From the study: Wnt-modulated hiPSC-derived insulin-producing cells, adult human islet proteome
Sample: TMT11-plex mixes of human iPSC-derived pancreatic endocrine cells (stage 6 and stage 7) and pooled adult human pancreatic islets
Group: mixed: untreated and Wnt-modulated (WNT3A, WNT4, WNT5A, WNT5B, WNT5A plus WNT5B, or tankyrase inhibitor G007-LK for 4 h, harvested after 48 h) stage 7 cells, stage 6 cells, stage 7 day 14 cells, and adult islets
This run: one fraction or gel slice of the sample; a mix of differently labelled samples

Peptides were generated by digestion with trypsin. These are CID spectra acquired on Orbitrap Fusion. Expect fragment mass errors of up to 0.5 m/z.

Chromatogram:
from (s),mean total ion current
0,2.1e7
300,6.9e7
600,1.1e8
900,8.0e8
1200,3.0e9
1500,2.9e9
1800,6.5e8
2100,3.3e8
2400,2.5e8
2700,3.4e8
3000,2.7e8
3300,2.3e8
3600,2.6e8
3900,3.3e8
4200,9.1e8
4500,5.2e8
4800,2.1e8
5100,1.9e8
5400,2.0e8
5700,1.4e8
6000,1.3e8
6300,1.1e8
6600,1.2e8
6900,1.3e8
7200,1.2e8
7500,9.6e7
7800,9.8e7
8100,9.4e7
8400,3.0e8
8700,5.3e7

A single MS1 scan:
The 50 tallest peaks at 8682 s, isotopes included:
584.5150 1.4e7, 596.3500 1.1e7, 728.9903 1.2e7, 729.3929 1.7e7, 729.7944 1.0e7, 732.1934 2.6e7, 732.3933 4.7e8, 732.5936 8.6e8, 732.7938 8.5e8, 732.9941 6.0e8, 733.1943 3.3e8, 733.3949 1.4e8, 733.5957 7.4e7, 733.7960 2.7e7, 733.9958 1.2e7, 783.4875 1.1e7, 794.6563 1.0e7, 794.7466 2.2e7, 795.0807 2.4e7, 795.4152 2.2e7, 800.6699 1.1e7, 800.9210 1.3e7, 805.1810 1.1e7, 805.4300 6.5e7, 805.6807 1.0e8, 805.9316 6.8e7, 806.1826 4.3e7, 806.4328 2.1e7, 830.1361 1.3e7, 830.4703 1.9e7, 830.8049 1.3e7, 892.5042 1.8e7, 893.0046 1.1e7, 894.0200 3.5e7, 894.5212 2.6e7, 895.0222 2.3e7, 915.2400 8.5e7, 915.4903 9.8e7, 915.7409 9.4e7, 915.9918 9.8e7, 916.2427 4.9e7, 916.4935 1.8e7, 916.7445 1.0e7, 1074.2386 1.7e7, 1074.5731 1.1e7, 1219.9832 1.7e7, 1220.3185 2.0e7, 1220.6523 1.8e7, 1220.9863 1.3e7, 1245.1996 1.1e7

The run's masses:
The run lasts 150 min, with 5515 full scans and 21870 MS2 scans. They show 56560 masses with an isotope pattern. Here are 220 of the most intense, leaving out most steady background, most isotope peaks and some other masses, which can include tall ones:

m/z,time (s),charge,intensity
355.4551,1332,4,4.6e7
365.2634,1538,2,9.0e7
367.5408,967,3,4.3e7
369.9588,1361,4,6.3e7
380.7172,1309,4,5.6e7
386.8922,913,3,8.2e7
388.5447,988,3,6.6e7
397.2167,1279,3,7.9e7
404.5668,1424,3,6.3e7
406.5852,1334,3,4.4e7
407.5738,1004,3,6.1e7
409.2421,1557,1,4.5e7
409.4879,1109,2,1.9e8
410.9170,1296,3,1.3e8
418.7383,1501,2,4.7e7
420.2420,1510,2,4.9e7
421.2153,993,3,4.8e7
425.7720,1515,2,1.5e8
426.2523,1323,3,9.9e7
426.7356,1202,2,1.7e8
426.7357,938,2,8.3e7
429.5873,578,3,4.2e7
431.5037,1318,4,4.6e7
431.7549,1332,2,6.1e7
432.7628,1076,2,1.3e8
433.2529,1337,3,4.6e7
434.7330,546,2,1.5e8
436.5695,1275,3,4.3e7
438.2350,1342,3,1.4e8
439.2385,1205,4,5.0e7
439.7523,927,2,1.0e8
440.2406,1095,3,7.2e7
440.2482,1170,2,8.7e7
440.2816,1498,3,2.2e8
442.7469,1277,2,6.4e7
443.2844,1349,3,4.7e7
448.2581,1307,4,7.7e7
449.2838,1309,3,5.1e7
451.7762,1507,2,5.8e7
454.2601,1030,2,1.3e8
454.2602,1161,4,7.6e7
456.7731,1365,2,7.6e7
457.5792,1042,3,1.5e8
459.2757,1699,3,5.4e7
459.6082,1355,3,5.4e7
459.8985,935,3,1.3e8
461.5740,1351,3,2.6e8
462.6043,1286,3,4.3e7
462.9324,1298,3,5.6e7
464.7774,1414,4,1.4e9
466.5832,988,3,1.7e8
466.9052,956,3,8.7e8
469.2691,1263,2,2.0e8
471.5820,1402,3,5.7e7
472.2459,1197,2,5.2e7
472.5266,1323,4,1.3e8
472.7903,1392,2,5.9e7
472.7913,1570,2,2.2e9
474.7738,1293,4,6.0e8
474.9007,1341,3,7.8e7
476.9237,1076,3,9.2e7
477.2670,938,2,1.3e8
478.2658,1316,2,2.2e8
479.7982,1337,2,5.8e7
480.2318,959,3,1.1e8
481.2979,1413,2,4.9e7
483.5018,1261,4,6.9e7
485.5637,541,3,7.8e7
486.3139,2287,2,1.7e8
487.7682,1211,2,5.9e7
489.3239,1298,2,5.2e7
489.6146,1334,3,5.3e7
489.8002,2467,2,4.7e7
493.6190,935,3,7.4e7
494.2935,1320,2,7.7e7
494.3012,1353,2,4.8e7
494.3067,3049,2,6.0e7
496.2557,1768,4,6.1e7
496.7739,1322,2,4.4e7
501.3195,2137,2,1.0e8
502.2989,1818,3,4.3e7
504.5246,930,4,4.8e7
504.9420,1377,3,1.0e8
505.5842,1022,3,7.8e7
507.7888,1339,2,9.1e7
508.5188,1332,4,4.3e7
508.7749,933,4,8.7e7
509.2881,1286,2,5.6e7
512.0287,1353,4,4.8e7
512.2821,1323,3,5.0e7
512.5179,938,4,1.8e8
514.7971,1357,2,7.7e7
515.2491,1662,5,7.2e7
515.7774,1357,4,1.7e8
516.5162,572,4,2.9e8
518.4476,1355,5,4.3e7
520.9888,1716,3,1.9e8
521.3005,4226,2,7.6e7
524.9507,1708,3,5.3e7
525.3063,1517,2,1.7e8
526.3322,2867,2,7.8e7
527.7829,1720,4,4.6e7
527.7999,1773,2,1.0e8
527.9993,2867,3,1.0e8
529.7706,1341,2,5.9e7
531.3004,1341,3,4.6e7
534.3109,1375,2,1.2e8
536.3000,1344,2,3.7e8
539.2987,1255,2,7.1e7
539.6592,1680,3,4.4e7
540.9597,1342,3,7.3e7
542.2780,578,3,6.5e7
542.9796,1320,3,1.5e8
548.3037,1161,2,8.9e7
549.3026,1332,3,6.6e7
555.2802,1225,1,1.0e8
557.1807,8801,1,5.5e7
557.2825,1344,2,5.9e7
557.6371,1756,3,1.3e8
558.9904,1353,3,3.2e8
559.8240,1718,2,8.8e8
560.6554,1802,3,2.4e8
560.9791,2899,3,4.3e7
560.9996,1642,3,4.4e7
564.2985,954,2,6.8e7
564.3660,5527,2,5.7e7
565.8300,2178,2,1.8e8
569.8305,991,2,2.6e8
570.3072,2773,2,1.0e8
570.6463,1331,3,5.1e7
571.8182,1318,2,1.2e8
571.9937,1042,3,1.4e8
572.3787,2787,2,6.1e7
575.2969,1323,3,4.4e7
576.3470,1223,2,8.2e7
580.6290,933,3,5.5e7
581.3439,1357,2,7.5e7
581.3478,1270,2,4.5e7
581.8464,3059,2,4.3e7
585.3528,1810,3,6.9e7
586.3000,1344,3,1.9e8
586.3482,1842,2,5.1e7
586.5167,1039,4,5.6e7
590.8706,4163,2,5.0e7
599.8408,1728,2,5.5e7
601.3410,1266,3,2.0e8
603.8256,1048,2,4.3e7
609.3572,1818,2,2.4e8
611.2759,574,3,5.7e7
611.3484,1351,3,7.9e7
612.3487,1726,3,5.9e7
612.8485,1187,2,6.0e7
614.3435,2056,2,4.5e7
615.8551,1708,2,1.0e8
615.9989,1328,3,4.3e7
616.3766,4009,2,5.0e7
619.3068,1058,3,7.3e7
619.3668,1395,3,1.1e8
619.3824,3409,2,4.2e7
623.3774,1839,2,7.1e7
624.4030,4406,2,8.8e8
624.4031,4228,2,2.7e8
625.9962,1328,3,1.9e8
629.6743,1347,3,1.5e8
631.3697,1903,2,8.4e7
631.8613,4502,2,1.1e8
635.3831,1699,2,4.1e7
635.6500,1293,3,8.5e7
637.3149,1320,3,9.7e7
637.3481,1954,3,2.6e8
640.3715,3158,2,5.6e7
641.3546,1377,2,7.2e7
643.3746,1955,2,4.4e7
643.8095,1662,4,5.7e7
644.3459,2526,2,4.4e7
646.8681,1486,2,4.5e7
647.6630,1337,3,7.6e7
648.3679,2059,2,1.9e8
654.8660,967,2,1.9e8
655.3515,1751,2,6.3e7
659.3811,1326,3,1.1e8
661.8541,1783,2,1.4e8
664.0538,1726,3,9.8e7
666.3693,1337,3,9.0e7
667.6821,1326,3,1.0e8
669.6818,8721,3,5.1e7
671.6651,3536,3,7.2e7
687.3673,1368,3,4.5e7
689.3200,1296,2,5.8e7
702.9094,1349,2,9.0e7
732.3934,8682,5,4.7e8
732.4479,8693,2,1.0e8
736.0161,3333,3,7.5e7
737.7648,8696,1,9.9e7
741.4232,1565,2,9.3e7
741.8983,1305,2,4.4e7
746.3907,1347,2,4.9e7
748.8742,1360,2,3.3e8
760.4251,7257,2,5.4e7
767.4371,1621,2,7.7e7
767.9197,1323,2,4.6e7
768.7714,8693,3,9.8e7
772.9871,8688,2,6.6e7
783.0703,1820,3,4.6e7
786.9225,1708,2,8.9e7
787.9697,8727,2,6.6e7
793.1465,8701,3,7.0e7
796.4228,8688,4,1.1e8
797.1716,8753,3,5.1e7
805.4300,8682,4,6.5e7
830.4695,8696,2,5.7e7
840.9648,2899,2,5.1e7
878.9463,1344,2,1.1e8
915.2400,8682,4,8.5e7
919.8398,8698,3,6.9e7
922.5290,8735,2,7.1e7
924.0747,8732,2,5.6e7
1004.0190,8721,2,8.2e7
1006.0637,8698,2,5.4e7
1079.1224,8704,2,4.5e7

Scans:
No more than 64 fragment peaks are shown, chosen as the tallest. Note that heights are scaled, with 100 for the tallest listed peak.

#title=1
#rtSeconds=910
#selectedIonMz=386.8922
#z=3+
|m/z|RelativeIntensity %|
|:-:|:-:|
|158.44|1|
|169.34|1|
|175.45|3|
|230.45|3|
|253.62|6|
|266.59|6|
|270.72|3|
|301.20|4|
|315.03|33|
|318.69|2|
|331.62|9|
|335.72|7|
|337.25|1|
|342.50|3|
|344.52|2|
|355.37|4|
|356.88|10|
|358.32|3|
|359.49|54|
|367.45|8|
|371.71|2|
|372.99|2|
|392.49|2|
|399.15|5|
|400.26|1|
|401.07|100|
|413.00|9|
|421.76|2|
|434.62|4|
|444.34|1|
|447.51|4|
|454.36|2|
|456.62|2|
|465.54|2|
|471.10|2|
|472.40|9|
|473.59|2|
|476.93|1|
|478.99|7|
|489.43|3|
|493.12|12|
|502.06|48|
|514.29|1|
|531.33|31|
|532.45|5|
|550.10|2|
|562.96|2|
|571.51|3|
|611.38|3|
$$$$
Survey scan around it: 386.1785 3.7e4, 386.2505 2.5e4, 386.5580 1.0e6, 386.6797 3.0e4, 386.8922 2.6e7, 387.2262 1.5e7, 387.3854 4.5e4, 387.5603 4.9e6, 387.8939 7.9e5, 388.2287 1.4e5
Assignment: [TMT6plex]-EIRPVC[Carbamidomethyl]R (95%)
Source protein: Spliceosome RNA helicase DDX39B (DDX39B, Q13838)
Assignments:
y1: 175.45
y4++: 266.59
b3++: 315.03
a1: 331.62
b1: 359.49
y6++: 401.07
b5++: 413.00
b2: 472.40
b2 isotope: 473.59
b6++: 493.12
y4: 531.33
y4 isotope: 532.45

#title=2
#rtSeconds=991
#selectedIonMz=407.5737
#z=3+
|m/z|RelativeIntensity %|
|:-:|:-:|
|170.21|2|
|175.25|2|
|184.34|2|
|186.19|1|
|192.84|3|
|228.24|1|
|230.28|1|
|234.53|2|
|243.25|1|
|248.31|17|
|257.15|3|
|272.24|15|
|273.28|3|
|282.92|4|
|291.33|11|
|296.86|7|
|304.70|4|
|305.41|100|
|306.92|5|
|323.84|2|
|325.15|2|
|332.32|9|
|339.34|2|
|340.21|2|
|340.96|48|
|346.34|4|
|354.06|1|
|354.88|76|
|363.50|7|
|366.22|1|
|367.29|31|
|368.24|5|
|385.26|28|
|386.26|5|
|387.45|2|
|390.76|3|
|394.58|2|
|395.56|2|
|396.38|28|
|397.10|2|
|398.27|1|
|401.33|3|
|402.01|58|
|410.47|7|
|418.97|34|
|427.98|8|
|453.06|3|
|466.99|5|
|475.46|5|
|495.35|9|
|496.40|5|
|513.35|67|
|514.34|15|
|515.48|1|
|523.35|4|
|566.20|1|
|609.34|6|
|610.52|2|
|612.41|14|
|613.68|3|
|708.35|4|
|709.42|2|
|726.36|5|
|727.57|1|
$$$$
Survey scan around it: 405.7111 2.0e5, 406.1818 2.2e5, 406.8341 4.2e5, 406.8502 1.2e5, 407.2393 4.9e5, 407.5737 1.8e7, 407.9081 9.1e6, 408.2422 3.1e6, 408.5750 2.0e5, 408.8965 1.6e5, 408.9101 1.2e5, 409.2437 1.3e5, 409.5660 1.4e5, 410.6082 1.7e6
Assignment: [TMT6plex]-HQNVQLPR (99%)
Source protein: Polypyrimidine tract-binding protein 1 (PTBP1, P26599)
Assignments:
b2++: 248.31
y4++: 257.15
y2: 272.24
b3++: 305.41
y5++: 306.92
a1: 339.34
b4++: 354.88
b1: 367.29
y3: 385.26
y3 isotope: 386.26
b5++: 418.97
y7++: 427.98
b6++: 475.46
b2: 495.35
y4: 513.35
y4 isotope: 514.34
b3: 609.34
b3 isotope: 610.52
y5: 612.41
b4: 708.35
b4 isotope: 709.42
y6: 726.36

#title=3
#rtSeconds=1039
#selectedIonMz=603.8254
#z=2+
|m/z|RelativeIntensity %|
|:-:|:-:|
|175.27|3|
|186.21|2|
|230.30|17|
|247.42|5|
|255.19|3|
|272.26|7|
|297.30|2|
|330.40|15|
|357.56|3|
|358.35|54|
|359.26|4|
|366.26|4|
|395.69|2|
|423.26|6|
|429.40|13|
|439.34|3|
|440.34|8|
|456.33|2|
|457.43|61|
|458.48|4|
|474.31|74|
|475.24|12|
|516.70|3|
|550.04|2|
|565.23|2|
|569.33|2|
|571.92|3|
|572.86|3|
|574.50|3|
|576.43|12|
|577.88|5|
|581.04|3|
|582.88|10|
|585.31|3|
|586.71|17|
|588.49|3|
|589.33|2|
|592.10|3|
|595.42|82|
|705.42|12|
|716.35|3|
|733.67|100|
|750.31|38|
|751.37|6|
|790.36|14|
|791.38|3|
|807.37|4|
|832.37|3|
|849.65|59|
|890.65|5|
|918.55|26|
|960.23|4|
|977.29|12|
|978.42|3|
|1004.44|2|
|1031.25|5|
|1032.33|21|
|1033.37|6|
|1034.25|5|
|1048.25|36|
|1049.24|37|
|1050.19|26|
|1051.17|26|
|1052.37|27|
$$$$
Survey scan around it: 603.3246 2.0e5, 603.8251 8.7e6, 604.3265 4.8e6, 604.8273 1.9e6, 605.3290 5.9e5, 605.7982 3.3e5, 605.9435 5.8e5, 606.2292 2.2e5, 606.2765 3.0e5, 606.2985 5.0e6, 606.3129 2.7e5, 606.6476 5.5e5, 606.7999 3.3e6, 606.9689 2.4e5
Assignment: [TMT6plex]-QVFEGQNR (99%)
Source protein: Protein ERGIC-53 (LMAN1, P49257)
Assignments:
y1: 175.27
y2-NH3: 272.26
a1: 330.40
b1: 358.35
b1 isotope: 359.26
a2: 429.40
b2-H2O: 439.34
b2-NH3: 440.34
y4-H2O: 456.33
b2: 457.43
b2 isotope: 458.48
y4: 474.31
y4 isotope: 475.24
a3: 576.43
y5-H2O: 585.31
a4: 705.42
b4-NH3: 716.35
b4: 733.67
y6: 750.31
y6 isotope: 751.37
b5: 790.36
b5 isotope: 791.38
y7-NH3: 832.37
y7: 849.65
b6: 918.55

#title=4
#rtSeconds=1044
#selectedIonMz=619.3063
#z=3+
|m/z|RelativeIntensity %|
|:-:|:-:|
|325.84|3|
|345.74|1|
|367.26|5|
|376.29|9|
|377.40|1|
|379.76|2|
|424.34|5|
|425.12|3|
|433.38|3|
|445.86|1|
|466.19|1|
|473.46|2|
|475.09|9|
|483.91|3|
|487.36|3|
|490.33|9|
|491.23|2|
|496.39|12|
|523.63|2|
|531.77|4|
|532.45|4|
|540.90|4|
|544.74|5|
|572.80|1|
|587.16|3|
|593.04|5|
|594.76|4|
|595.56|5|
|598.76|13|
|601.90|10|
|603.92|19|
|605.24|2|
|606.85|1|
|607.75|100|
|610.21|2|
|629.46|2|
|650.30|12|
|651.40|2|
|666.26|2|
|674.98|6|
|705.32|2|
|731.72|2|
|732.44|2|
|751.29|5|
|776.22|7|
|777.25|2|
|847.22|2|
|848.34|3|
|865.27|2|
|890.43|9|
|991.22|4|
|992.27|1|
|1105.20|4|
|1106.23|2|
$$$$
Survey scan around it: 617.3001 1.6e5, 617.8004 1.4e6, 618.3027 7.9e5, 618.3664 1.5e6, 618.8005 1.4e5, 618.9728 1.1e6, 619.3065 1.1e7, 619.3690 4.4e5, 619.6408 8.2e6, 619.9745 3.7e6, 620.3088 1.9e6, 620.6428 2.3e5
Assignment: [TMT6plex]-VDC[Carbamidomethyl]TANTNTC[Carbamidomethyl]NK[TMT6plex] (99%)
Source protein: Protein disulfide-isomerase A3 (PDIA3, P30101)
Assignments:
y1 or y4++: 376.29
y5++: 433.38
y6-NH3++ or y6-H2O++: 475.09
y6++: 483.91
y2: 490.33
y2 isotope: 491.23
b7++: 496.39
y7++: 540.90
b9-H2O++: 594.76
b9++: 603.92
y3: 650.30
y3 isotope: 651.40
b4: 705.32
y4: 751.29
b5: 776.22
b5 isotope: 777.25
y5-NH3: 848.34
y5: 865.27
b6: 890.43
b7: 991.22
b7 isotope: 992.27

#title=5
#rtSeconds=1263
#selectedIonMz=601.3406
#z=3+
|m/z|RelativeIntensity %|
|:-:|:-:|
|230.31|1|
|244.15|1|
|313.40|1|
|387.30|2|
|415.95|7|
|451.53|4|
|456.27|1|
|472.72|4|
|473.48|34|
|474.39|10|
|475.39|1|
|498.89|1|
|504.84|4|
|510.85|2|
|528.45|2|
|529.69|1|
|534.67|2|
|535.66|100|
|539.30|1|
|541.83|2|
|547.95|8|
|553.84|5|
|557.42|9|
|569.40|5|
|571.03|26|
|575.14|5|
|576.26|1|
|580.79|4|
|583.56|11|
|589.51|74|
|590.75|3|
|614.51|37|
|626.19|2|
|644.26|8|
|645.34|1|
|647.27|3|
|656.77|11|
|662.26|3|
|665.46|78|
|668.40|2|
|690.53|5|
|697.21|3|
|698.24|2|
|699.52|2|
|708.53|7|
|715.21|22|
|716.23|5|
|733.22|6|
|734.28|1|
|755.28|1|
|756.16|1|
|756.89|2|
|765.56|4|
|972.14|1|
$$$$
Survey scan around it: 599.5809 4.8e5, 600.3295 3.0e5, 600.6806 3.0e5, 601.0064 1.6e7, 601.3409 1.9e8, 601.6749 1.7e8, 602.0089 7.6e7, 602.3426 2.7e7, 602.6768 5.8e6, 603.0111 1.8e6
Assignment: [Acetyl]-TENSTSAPAAK[TMT6plex]PK[TMT6plex] (99%)
Source protein: Histone H1.0 (H1-0, P07305)
Assignments:
y2: 473.48
y2 isotope: 474.39
y11+++: 510.85
y6++: 535.66
y12+++: 553.84
b5-H2O: 557.42
y7++: 571.03
b5: 575.14
b5 isotope: 576.26
y8++: 614.51
b6-H2O: 644.26
b6-H2O isotope: 645.34
b6: 662.26
y10-H2O++: 699.52
y10++: 708.53
b7-H2O: 715.21
b7-H2O isotope: 716.23
b7: 733.22
b7 isotope: 734.28
y11++: 765.56

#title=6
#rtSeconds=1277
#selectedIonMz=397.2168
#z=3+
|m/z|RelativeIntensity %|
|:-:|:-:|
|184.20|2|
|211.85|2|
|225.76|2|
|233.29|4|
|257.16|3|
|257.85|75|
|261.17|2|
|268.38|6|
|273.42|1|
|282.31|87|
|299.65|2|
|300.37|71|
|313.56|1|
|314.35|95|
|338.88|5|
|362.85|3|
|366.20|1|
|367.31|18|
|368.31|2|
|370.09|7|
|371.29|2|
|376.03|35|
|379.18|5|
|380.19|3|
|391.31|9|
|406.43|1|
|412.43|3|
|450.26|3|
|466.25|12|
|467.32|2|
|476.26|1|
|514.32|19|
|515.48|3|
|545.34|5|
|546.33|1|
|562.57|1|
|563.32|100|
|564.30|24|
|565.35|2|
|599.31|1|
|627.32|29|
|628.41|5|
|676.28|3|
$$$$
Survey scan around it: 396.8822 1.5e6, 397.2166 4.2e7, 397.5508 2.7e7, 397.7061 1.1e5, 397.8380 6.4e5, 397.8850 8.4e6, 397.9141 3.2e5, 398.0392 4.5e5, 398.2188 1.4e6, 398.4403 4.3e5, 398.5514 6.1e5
Assignment: [TMT6plex]-HM[Oxidation]LPSGFR (99%)
Source protein: Large ribosomal subunit protein eL32 (RPL32, P62910)
Assignments:
b2++: 257.85
y5++: 282.31
b3++: 314.35
y6++: 338.88
b4++: 362.85
b1: 367.31
b1 isotope: 368.31
y3: 379.18
p-H2O+++: 391.31
y7++: 412.43
y4: 466.25
y4 isotope: 467.32
b2: 514.32
b2 isotope: 515.48
y5-H2O: 545.34
y5-H2O isotope: 546.33
y5: 563.32
y5 isotope: 564.30
b3: 627.32
b3 isotope: 628.41
y6: 676.28

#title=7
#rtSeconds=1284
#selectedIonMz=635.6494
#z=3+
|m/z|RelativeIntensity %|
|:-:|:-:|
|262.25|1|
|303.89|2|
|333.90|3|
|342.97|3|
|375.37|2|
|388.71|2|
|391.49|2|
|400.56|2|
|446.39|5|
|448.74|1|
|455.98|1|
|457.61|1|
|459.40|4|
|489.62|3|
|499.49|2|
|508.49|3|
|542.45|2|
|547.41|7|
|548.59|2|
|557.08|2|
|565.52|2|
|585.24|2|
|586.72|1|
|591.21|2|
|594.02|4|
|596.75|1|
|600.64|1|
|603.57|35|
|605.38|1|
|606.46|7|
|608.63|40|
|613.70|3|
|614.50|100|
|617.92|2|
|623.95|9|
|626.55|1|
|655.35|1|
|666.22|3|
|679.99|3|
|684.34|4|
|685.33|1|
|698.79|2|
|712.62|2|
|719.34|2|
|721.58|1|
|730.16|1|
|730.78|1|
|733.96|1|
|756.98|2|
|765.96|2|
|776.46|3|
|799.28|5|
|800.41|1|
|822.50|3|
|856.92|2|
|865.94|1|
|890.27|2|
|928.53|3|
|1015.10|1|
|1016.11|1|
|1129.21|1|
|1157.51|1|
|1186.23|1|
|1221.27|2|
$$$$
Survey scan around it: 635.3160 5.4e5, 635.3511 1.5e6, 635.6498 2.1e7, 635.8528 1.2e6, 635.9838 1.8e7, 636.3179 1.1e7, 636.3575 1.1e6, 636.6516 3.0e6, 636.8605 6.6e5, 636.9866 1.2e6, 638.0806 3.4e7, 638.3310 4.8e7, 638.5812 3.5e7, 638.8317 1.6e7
Assignment: [TMT6plex]-SAAM[Oxidation]LGNSEDHTALSR (99%)
Source protein: Sorting nexin-2 (SNX2, O60749)
Assignments:
y6++: 342.97
y4: 446.39
b3: 459.40
b8++: 489.62
y9++: 508.49
y5: 547.41
y5 isotope: 548.59
y10++: 565.52
y11++: 594.02
b4: 606.46
b11++: 679.99
y6: 684.34
y6 isotope: 685.33
b5: 719.34
b13-H2O++: 756.98
b13++: 765.96
b6: 776.46
b14++: 822.50
y8: 928.53

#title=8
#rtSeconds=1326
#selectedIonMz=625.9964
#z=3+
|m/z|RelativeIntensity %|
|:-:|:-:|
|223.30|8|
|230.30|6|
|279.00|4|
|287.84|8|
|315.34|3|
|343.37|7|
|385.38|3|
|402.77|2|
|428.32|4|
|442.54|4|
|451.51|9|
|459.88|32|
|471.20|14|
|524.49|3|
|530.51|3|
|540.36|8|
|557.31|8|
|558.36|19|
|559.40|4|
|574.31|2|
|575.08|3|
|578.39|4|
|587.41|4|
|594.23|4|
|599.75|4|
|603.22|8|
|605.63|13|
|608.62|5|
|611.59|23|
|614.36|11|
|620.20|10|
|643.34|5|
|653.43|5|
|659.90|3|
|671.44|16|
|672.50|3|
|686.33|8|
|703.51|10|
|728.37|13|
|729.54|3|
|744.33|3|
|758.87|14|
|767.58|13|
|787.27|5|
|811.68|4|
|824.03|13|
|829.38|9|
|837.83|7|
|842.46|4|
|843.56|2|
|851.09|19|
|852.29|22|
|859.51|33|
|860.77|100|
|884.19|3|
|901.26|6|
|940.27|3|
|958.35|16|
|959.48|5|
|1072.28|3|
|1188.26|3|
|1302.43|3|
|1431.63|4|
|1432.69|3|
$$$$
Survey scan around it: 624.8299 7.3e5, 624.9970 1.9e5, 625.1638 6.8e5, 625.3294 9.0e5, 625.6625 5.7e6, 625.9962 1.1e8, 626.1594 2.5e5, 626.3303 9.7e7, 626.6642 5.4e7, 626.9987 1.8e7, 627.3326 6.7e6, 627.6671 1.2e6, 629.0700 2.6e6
Assignment: [TMT6plex]-LQSIGTENTEENRR (99%)
Source protein: Fructose-bisphosphate aldolase A (ALDOA, P04075)
Assignments:
y3++: 223.30
y4++: 287.84
a1: 315.34
y7++: 459.88
b2: 471.20
y8++: 524.49
b3-H2O: 540.36
y4-NH3: 557.31
b3: 558.36
b3 isotope: 559.40
y4: 574.31
b9-H2O++: 578.39
b9++: 587.41
y10++: 603.22
p-H2O+++: 620.20
b4-H2O: 653.43
y11++: 659.90
b4: 671.44
b4 isotope: 672.50
y5-NH3: 686.33
y12++ or y5: 703.51
b5: 728.37
b5 isotope: 729.54
y13++: 767.58
y6-NH3: 787.27
b6: 829.38
b13++: 851.09
b7: 958.35
b7 isotope: 959.48
b10: 1302.43
b11: 1431.63
b11 isotope: 1432.69

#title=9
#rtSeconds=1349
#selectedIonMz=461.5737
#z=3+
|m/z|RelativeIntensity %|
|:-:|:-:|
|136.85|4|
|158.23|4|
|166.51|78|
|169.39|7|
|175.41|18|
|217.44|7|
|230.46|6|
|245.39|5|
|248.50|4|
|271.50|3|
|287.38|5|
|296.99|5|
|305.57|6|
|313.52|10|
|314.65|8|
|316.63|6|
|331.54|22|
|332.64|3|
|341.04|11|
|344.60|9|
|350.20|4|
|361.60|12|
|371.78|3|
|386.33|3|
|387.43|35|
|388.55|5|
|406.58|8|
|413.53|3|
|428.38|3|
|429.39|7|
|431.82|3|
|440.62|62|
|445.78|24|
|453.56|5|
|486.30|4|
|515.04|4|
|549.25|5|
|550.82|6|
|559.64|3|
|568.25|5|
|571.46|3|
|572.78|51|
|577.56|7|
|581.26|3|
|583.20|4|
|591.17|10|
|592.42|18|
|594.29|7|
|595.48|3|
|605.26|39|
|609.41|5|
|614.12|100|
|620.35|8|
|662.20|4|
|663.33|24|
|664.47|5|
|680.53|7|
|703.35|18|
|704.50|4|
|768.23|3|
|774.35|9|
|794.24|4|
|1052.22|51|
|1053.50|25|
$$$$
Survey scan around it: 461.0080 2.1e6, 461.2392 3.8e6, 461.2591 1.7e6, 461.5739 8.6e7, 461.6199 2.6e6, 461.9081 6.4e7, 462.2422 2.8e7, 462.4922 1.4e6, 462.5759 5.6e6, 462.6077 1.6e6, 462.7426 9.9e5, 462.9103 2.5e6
Assignment: [TMT6plex]-GGDLMAYDRR (99%)
Source protein: Isoform 3 of Heterogeneous nuclear ribonucleoprotein K (HNRNPK, P61978-3) (or a close relative)
Assignments:
y1-NH3: 158.23
y2++: 166.51
y1: 175.41
b1: 287.38
y2: 331.54
y5++: 341.04
y6++: 406.58
y3-H2O: 428.38
y3-NH3: 429.39
y4-NH3: 592.42
b9++: 605.26
y4: 609.41
y5: 680.53
b5: 703.35
b5 isotope: 704.50
b6: 774.35

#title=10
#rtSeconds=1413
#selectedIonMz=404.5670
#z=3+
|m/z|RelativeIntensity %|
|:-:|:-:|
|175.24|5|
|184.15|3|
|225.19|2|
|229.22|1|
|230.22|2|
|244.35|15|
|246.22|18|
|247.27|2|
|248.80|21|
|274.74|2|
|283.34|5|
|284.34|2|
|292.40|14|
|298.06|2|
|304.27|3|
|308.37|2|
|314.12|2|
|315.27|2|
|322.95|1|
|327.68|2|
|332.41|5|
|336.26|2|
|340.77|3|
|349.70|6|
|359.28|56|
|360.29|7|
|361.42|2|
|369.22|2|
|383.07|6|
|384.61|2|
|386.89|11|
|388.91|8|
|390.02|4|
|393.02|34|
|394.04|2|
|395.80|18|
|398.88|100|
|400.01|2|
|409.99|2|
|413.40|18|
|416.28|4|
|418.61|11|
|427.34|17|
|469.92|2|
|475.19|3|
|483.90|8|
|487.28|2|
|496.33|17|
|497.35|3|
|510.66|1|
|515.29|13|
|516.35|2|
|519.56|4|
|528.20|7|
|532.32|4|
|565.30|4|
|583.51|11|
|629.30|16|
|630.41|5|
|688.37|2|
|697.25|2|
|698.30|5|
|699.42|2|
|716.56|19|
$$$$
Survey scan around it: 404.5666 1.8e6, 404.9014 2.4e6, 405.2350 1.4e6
Assignment: [TMT6plex]-WVNSHLAR (99%)
Source protein: Spectrin beta chain, non-erythrocytic 1 (SPTBN1, Q01082) (or a close relative)
Assignments:
y1: 175.24
y2: 246.22
y4++: 248.80
y5++: 292.40
y3: 359.28
y3 isotope: 360.29
b1: 416.28
b5++: 427.34
b6++: 483.90
y4: 496.33
b2: 515.29
b2 isotope: 516.35
b7++: 519.56
y5: 583.51
b3: 629.30
b3 isotope: 630.41
b4: 716.56

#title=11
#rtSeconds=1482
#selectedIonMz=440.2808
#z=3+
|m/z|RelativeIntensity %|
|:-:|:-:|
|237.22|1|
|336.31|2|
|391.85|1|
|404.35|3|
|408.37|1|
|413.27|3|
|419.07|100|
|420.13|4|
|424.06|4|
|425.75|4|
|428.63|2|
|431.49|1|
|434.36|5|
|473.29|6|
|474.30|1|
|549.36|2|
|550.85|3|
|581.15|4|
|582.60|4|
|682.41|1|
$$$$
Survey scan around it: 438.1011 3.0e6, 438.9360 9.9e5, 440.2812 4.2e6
Assignment: [TMT6plex]-RVTIM[Oxidation]PK[TMT6plex] (60%)
Source protein: Histone H3.3 (H3-3A, P84243) (or a close relative), if the peptide is right
Assignments:
b5++: 424.06
p-H2O+++: 434.36
y2: 473.29
y2 isotope: 474.30

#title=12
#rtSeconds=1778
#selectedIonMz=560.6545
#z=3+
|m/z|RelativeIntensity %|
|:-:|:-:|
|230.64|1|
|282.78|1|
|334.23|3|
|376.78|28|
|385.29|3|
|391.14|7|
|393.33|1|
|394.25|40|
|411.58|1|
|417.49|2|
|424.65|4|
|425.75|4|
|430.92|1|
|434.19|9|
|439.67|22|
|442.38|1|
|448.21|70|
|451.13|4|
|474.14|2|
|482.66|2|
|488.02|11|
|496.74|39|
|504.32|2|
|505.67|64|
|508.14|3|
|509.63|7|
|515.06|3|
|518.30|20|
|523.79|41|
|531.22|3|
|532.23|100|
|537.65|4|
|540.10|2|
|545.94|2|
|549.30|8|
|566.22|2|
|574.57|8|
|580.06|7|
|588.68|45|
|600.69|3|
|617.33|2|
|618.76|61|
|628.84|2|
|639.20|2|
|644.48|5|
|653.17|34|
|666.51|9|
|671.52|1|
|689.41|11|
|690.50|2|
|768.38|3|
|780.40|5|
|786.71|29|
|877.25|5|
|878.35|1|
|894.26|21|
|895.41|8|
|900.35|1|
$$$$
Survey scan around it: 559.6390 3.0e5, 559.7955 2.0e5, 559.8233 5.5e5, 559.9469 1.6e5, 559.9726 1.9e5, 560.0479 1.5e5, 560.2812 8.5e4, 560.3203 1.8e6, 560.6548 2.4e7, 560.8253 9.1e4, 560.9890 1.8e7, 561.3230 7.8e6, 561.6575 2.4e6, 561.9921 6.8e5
Assignment: [TMT6plex]-GHLENNPALEK[TMT6plex] (99%)
Source protein: Large ribosomal subunit protein uL10 (RPLP0, P05388) (or a close relative)
Assignments:
b5++: 391.14
b6++: 448.21
y6++: 451.13
b7++: 496.74
y2: 505.67
y7++: 508.14
a3: 509.63
b8++: 532.23
b3: 537.65
b9++: 588.68
y3: 618.76
b10++: 653.17
b4: 666.51
y4: 689.41
y4 isotope: 690.50
b5: 780.40
y5: 786.71

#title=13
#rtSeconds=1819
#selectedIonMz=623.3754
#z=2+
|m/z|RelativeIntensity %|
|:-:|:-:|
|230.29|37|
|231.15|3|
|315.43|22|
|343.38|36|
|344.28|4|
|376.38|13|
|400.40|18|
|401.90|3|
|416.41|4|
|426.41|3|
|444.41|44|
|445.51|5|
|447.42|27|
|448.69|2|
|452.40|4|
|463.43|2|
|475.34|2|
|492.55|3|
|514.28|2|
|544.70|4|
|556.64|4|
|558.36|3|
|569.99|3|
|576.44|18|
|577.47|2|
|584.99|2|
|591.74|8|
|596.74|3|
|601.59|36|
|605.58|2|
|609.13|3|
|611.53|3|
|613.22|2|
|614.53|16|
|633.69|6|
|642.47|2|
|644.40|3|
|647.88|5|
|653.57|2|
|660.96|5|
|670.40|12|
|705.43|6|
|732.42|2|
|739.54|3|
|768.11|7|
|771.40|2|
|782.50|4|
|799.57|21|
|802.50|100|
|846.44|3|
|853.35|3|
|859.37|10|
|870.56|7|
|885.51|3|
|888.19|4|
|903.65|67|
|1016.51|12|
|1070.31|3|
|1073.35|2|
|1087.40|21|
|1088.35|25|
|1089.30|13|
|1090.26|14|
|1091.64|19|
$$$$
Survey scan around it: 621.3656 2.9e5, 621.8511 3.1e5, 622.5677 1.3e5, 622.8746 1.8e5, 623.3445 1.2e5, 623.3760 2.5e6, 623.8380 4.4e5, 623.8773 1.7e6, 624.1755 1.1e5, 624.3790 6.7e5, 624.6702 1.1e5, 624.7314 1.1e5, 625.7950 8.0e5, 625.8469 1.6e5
Assignment: [TMT6plex]-ITPEEAK[TMT6plex] (99%)
Source protein: Small ribosomal subunit protein eS4, X isoform (RPS4X, P62701)
Assignments:
a1: 315.43
b1: 343.38
y1: 376.38
y5++: 401.90
a2: 416.41
b2-H2O: 426.41
b2: 444.41
b2 isotope: 445.51
y2: 447.42
y6++: 452.40
y3-H2O: 558.36
y3: 576.44
y3 isotope: 577.47
p-H2O++: 614.53
a4: 642.47
b4: 670.40
y4: 705.43
b5: 799.57
y5: 802.50
b6: 870.56
y6-H2O: 885.51
y6: 903.65

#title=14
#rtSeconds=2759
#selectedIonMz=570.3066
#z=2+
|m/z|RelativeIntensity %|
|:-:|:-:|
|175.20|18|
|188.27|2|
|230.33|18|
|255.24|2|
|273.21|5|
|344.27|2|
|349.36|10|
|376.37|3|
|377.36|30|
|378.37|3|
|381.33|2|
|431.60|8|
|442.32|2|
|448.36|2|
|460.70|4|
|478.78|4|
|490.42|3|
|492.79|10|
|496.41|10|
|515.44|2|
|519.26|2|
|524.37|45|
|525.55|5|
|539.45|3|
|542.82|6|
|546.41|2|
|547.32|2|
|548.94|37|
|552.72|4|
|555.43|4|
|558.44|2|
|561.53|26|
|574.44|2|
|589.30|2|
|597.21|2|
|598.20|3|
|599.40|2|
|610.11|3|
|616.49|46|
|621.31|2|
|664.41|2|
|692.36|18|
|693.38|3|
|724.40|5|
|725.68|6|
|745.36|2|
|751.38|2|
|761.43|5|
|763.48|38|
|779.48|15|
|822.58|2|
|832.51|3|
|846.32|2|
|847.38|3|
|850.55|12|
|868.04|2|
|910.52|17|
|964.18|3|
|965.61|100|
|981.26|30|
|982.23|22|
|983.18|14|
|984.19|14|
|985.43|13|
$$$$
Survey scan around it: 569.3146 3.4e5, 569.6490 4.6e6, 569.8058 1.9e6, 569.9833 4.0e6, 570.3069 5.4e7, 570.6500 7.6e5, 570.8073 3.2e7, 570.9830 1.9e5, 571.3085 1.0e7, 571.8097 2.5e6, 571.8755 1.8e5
Assignment: [TMT6plex]-FFPASADR (99%)
Source protein: Protein disulfide-isomerase (P4HB, P07237)
Assignments:
y1: 175.20
y2-NH3: 273.21
y3-NH3: 344.27
a1: 349.36
b1: 377.36
b1 isotope: 378.37
y4: 448.36
a2: 496.41
y5: 519.26
b2: 524.37
b2 isotope: 525.55
p-H2O++: 561.53
y6: 616.49
b4: 692.36
b4 isotope: 693.38
y7-H2O: 745.36
b5-H2O: 761.43
y7: 763.48
b5: 779.48
b6-H2O: 832.51
b6: 850.55
b7: 965.61

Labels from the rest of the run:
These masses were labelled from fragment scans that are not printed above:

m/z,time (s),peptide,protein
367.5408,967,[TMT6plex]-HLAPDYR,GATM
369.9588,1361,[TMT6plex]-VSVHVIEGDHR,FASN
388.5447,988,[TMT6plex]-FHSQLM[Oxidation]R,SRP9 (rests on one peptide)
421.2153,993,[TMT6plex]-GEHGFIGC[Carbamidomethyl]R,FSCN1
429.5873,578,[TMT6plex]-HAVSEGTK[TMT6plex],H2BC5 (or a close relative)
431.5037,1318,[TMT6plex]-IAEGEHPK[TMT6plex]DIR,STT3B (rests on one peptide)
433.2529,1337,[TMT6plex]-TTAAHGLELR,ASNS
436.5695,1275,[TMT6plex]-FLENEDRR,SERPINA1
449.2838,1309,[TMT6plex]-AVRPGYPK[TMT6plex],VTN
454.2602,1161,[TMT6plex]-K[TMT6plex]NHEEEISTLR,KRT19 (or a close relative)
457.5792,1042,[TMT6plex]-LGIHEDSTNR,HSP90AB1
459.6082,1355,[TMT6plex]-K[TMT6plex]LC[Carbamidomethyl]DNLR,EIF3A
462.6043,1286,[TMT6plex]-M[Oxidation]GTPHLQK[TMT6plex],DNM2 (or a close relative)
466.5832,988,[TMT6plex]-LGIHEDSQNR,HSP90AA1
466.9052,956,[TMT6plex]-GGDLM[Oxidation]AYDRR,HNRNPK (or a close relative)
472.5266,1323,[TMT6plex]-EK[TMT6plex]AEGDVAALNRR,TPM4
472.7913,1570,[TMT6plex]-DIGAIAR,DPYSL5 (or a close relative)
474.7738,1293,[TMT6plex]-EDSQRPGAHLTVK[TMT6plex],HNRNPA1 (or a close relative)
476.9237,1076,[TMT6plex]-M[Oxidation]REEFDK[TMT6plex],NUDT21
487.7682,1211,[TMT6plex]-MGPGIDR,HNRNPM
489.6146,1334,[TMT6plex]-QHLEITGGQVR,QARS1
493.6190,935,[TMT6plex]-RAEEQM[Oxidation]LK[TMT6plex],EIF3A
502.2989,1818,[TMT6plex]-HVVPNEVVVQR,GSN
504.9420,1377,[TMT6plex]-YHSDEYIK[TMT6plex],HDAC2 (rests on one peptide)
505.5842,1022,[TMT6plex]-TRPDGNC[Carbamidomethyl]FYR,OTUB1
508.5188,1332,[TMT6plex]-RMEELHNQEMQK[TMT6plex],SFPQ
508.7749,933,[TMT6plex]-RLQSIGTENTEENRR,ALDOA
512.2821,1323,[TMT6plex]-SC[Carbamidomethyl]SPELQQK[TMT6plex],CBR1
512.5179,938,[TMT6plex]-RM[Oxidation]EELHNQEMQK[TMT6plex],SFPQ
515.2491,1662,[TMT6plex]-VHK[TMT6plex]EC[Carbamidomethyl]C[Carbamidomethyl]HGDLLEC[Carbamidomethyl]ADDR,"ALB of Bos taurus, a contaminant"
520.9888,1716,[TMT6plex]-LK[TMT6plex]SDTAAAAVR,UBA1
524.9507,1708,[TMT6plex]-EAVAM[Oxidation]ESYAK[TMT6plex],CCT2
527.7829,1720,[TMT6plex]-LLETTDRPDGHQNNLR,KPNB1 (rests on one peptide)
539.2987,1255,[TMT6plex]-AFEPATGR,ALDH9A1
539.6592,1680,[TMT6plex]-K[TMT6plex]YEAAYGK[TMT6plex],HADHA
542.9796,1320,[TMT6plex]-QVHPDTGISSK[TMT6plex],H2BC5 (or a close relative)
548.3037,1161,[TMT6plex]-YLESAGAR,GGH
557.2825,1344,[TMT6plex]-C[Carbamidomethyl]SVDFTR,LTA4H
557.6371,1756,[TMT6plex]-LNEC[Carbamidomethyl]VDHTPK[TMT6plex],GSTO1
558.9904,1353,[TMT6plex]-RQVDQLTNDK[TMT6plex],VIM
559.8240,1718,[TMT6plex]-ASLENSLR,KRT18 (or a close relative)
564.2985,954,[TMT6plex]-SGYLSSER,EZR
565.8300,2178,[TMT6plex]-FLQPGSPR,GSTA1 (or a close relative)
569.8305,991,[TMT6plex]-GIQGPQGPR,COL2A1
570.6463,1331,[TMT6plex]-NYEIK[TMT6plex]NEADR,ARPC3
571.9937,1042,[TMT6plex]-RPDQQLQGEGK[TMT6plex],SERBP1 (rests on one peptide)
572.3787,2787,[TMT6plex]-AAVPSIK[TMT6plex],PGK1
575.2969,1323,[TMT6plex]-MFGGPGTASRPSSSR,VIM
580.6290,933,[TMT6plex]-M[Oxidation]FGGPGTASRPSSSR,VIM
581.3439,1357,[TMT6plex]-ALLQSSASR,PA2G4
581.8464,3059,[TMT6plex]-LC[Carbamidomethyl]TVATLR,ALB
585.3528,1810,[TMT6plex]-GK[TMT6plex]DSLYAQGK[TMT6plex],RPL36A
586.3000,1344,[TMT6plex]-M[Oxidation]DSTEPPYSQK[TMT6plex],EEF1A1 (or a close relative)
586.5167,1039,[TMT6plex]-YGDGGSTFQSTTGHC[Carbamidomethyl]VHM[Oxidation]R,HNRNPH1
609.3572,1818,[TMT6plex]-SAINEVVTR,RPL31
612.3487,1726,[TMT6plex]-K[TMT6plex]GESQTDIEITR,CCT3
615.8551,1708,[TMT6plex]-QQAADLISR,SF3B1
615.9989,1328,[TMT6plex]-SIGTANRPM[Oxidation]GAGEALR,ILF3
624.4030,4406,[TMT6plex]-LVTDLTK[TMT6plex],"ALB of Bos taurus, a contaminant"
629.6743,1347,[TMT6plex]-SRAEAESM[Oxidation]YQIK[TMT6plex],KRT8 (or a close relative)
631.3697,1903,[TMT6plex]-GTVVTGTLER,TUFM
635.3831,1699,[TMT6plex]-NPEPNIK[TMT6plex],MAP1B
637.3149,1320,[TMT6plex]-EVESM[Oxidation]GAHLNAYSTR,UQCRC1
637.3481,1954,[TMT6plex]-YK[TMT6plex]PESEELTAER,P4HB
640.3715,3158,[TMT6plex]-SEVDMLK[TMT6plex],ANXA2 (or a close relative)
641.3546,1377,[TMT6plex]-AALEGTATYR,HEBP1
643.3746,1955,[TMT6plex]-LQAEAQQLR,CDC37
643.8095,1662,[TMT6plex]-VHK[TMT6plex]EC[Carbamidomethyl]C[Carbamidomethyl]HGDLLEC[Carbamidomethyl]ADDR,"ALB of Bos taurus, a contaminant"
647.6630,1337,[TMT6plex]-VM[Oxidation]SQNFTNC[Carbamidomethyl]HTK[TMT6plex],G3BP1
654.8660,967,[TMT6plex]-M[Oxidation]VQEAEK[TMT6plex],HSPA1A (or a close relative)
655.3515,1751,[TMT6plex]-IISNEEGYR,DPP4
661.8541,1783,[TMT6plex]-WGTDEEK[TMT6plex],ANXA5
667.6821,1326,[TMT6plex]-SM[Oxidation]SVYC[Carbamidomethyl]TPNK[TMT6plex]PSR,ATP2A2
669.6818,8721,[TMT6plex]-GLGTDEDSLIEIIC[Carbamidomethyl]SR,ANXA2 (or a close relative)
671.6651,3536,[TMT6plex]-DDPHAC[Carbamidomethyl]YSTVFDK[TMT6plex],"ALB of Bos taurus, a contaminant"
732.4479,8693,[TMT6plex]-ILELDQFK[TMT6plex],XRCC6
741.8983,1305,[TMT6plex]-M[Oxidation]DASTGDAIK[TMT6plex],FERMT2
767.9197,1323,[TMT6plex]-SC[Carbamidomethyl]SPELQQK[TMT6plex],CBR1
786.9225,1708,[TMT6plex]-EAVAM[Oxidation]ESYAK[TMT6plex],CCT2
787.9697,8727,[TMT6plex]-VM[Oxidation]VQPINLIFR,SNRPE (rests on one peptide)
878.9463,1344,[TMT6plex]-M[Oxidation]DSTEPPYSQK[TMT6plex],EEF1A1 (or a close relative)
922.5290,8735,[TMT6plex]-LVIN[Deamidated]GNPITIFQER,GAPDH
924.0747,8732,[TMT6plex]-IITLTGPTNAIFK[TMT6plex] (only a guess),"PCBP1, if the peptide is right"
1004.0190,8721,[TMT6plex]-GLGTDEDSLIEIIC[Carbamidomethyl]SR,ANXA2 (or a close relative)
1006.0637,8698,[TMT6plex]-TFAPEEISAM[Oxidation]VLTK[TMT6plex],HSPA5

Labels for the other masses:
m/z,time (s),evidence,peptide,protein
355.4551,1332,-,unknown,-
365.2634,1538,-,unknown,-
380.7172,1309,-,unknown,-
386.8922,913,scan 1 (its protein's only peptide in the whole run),[TMT6plex]-EIRPVC[Carbamidomethyl]R,DDX39B (rests on one peptide)
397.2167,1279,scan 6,[TMT6plex]-HM[Oxidation]LPSGFR,RPL32
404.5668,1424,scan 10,[TMT6plex]-WVNSHLAR,SPTBN1 (or a close relative)
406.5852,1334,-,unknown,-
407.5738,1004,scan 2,[TMT6plex]-HQNVQLPR,PTBP1
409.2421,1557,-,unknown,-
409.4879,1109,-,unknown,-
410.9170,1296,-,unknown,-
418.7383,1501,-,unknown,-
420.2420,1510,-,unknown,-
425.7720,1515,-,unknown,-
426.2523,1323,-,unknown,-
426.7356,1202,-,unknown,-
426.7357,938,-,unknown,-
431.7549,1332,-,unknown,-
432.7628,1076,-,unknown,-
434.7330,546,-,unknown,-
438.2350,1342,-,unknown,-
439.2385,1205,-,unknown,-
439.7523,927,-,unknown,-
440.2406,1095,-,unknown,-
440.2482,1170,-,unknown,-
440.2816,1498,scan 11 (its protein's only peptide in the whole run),[TMT6plex]-RVTIM[Oxidation]PK[TMT6plex] (uncertain),"H3-3A (or a close relative), if the peptide is right (rests on one peptide)"
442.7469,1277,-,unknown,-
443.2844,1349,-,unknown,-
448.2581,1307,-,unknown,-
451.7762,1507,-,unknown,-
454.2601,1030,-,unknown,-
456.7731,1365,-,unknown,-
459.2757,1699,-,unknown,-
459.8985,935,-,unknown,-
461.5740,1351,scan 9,[TMT6plex]-GGDLMAYDRR,HNRNPK (or a close relative)
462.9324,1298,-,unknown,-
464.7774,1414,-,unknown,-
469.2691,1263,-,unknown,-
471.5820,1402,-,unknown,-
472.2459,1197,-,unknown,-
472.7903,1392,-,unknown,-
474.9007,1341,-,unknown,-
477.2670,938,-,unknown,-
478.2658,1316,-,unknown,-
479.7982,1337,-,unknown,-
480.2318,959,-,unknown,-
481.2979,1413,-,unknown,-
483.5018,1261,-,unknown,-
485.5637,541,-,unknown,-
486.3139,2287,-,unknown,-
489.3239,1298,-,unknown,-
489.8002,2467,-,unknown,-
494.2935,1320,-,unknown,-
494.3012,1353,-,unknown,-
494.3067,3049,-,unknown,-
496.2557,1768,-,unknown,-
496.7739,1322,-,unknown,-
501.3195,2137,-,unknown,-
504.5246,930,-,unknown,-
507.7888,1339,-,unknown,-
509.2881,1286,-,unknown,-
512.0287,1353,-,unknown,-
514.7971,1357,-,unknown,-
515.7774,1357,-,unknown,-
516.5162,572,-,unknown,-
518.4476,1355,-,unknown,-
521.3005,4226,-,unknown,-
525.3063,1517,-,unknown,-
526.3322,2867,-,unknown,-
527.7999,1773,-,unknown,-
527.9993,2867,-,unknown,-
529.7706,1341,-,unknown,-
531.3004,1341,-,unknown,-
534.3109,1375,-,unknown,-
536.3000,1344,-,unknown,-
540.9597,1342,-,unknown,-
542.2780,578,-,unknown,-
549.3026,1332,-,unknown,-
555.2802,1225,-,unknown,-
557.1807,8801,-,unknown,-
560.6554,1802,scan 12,[TMT6plex]-GHLENNPALEK[TMT6plex],RPLP0 (or a close relative)
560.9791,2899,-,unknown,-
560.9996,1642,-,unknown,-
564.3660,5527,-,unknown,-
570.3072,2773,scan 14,[TMT6plex]-FFPASADR,P4HB
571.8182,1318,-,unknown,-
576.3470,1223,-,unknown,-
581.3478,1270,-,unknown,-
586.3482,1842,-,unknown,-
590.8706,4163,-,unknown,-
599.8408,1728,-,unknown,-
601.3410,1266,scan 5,[Acetyl]-TENSTSAPAAK[TMT6plex]PK[TMT6plex],H1-0
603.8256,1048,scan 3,[TMT6plex]-QVFEGQNR,LMAN1
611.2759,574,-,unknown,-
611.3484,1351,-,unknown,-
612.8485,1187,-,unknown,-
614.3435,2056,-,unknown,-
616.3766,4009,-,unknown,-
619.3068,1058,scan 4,[TMT6plex]-VDC[Carbamidomethyl]TANTNTC[Carbamidomethyl]NK[TMT6plex],PDIA3
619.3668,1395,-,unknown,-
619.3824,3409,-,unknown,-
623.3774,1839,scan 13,[TMT6plex]-ITPEEAK[TMT6plex],RPS4X
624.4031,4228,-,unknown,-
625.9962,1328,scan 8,[TMT6plex]-LQSIGTENTEENRR,ALDOA
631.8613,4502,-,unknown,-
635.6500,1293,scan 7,[TMT6plex]-SAAM[Oxidation]LGNSEDHTALSR,SNX2
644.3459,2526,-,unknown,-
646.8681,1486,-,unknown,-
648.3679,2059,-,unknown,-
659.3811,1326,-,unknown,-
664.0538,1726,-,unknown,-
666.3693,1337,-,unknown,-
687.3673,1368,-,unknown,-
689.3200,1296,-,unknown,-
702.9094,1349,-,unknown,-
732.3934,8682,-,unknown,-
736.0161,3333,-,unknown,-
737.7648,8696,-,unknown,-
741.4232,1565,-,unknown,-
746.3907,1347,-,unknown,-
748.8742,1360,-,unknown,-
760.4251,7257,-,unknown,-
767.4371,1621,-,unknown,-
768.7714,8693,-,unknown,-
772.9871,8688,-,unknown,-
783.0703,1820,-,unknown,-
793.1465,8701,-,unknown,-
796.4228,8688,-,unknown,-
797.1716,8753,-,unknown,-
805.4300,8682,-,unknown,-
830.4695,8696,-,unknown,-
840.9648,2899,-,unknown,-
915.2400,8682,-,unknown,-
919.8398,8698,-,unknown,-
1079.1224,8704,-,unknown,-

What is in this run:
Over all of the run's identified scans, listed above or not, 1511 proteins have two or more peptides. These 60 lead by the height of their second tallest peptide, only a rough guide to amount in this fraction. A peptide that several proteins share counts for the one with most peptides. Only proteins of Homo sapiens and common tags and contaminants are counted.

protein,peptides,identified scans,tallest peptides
"Elongation factor 1-alpha 1 (EEF1A1, P68104) (or a close relative)",7,16,1.9e8 1.5e8 2.4e7
"Protein disulfide-isomerase (P4HB, P07237)",3,7,2.6e8 1.0e8 1.0e5
"Fructose-bisphosphate aldolase A (ALDOA, P04075)",4,5,1.9e8 8.7e7 1.7e7
"Albumin (ALB, P02769, Bos taurus), a common contaminant",23,66,8.8e8 7.2e7 5.7e7
"Vimentin (VIM, P08670)",14,20,3.2e8 6.9e7 5.5e7
"Annexin A2 (ANXA2, P07355) (or a close relative)",5,13,8.2e7 5.6e7 1.7e6
"Eukaryotic translation initiation factor 3 subunit A (EIF3A, Q14152)",4,5,7.4e7 5.4e7 3.6e5
"Histone H2A type 1-B/E (H2AC4, P04908) (or a close relative)",7,14,1.5e8 5.1e7 8.0e6
"Histone H2B type 1-D (H2BC5, P58876) (or a close relative)",4,5,1.5e8 4.2e7 3.1e7
"Heterogeneous nuclear ribonucleoprotein A1 (HNRNPA1, P09651) (or a close relative)",8,12,6.0e8 3.7e7 1.6e7
"Polypyrimidine tract-binding protein 1 (PTBP1, P26599)",4,4,6.1e7 3.7e7 1.8e6
"Poly(rC)-binding protein 1 (PCBP1, Q15365)",2,2,5.6e7 3.7e7
"X-ray repair cross-complementing protein 6 (XRCC6, P12956)",7,9,1.0e8 3.6e7 6.6e6
"Myosin-9 (MYH9, P35579)",23,31,3.8e7 3.4e7 3.2e7
"Matrin-3 (MATR3, P43243)",5,11,7.0e7 3.4e7 1.1e7
"Heat shock protein HSP 90-beta (HSP90AB1, P08238)",5,8,1.5e8 3.3e7 2.1e7
"Dipeptidyl peptidase 4 (DPP4, P27487)",11,14,6.3e7 3.2e7 1.6e6
"Keratin, type I cytoskeletal 18 (KRT18, P05783)",8,12,8.8e8 3.2e7 1.6e7
"Heat shock 70 kDa protein 1A (HSPA1A, P0DMV8)",10,15,1.9e8 3.1e7 3.3e6
"Interleukin enhancer-binding factor 3 (ILF3, Q12906)",5,6,4.3e7 3.1e7 2.2e7
"Ubiquitin thioesterase OTUB1 (OTUB1, Q96FW1)",3,3,7.8e7 3.0e7 3.3e6
"Ezrin (EZR, P15311)",7,10,6.8e7 2.8e7 1.9e6
"Spectrin beta chain, non-erythrocytic 1 (SPTBN1, Q01082)",18,25,6.3e7 2.7e7 1.4e7
"Heat shock protein HSP 90-alpha (HSP90AA1, P07900)",17,25,1.7e8 2.6e7 2.3e7
"Protein disulfide-isomerase A3 (PDIA3, P30101)",7,8,7.3e7 2.6e7 1.6e7
"Heterogeneous nuclear ribonucleoprotein M (HNRNPM, P52272)",9,13,5.9e7 2.5e7 8.6e6
"Endoplasmic reticulum chaperone BiP (HSPA5, P11021)",8,12,5.4e7 2.4e7 6.8e6
"Stathmin (STMN1, P16949)",4,6,2.7e7 2.3e7 1.4e5
"Fatty acid synthase (FASN, P49327)",12,19,6.3e7 2.2e7 1.3e7
"Laminin subunit alpha-1 (LAMA1, P25391)",10,12,3.4e7 2.2e7 2.2e7
"Nucleolin (NCL, P19338)",6,9,2.3e7 2.2e7 7.6e6
"Proliferation-associated protein 2G4 (PA2G4, Q9UQ80)",4,4,7.5e7 2.2e7 1.5e6
"Plectin (PLEC, Q15149)",19,21,5.8e7 2.1e7 1.4e7
"Phosphoglycerate kinase 1 (PGK1, P00558)",9,16,6.1e7 2.1e7 1.0e7
"Elongation factor 2 (EEF2, P13639)",10,18,3.2e7 2.0e7 3.0e6
"Cytoplasmic dynein 1 heavy chain 1 (DYNC1H1, Q14204)",19,23,2.1e7 1.9e7 8.9e6
"Cation-dependent mannose-6-phosphate receptor (M6PR, P20645)",3,4,2.0e7 1.9e7 4.2e6
"Actin, cytoplasmic 2 (ACTG1, P63261) (or a close relative)",18,30,8.1e7 1.8e7 9.7e6
"Alpha-actinin-4 (ACTN4, O43707)",11,14,1.8e7 1.7e7 7.2e6
"Pyruvate kinase PKM (PKM, P14618)",8,12,1.7e7 1.7e7 1.6e7
"Filamin-A (FLNA, P21333)",23,26,1.6e7 1.6e7 7.1e6
"Sodium/potassium-transporting ATPase subunit alpha-1 (ATP1A1, P05023)",6,11,3.5e7 1.6e7 1.2e7
"26S proteasome regulatory subunit 7 (PSMC2, P35998)",7,7,3.5e7 1.6e7 5.0e6
"Vinculin (VCL, P18206)",6,6,2.1e7 1.6e7 6.2e6
"Glyceraldehyde-3-phosphate dehydrogenase (GAPDH, P04406)",10,12,7.1e7 1.5e7 1.3e7
"Prolow-density lipoprotein receptor-related protein 1 (LRP1, Q07954)",10,11,1.7e7 1.5e7 8.6e6
"Cullin-associated NEDD8-dissociated protein 1 (CAND1, Q86VP6)",7,10,2.9e7 1.5e7 8.3e6
"Small ribosomal subunit protein uS7 (RPS5, P46782)",2,7,4.8e7 1.5e7
"Host cell factor 1 (HCFC1, P51610)",6,6,1.5e7 1.5e7 1.9e6
"Nestin (NES, P48681)",6,6,2.2e7 1.5e7 3.7e6
"Charged multivesicular body protein 1b (CHMP1B, Q7LBR1)",3,5,1.7e7 1.5e7 1.3e7
"Heterogeneous nuclear ribonucleoproteins C1/C2 (HNRNPC, P07910)",4,7,3.6e7 1.4e7 6.2e5
"Exportin-2 (CSE1L, P55060)",7,7,2.7e7 1.3e7 4.4e6
"ATP-dependent RNA helicase DHX15 (DHX15, O43143)",5,5,1.4e7 1.3e7 1.2e7
"ATP-dependent RNA helicase DDX39A (DDX39A, O00148)",2,5,2.2e7 1.3e7
"Nucleoprotein TPR (TPR, P12270)",11,13,1.2e7 1.2e7 3.1e6
"ATP-dependent RNA helicase A (DHX9, Q08211)",8,13,2.8e7 1.2e7 3.0e6
"ADP/ATP translocase 2 (SLC25A5, P05141)",5,12,1.9e7 1.2e7 1.0e7
"Solute carrier family 25 member 3 (SLC25A3, Q00325)",6,8,1.2e7 1.2e7 7.0e6
"Ubiquitin-like modifier-activating enzyme 1 (UBA1, P22314)",6,8,1.9e8 1.2e7 1.1e6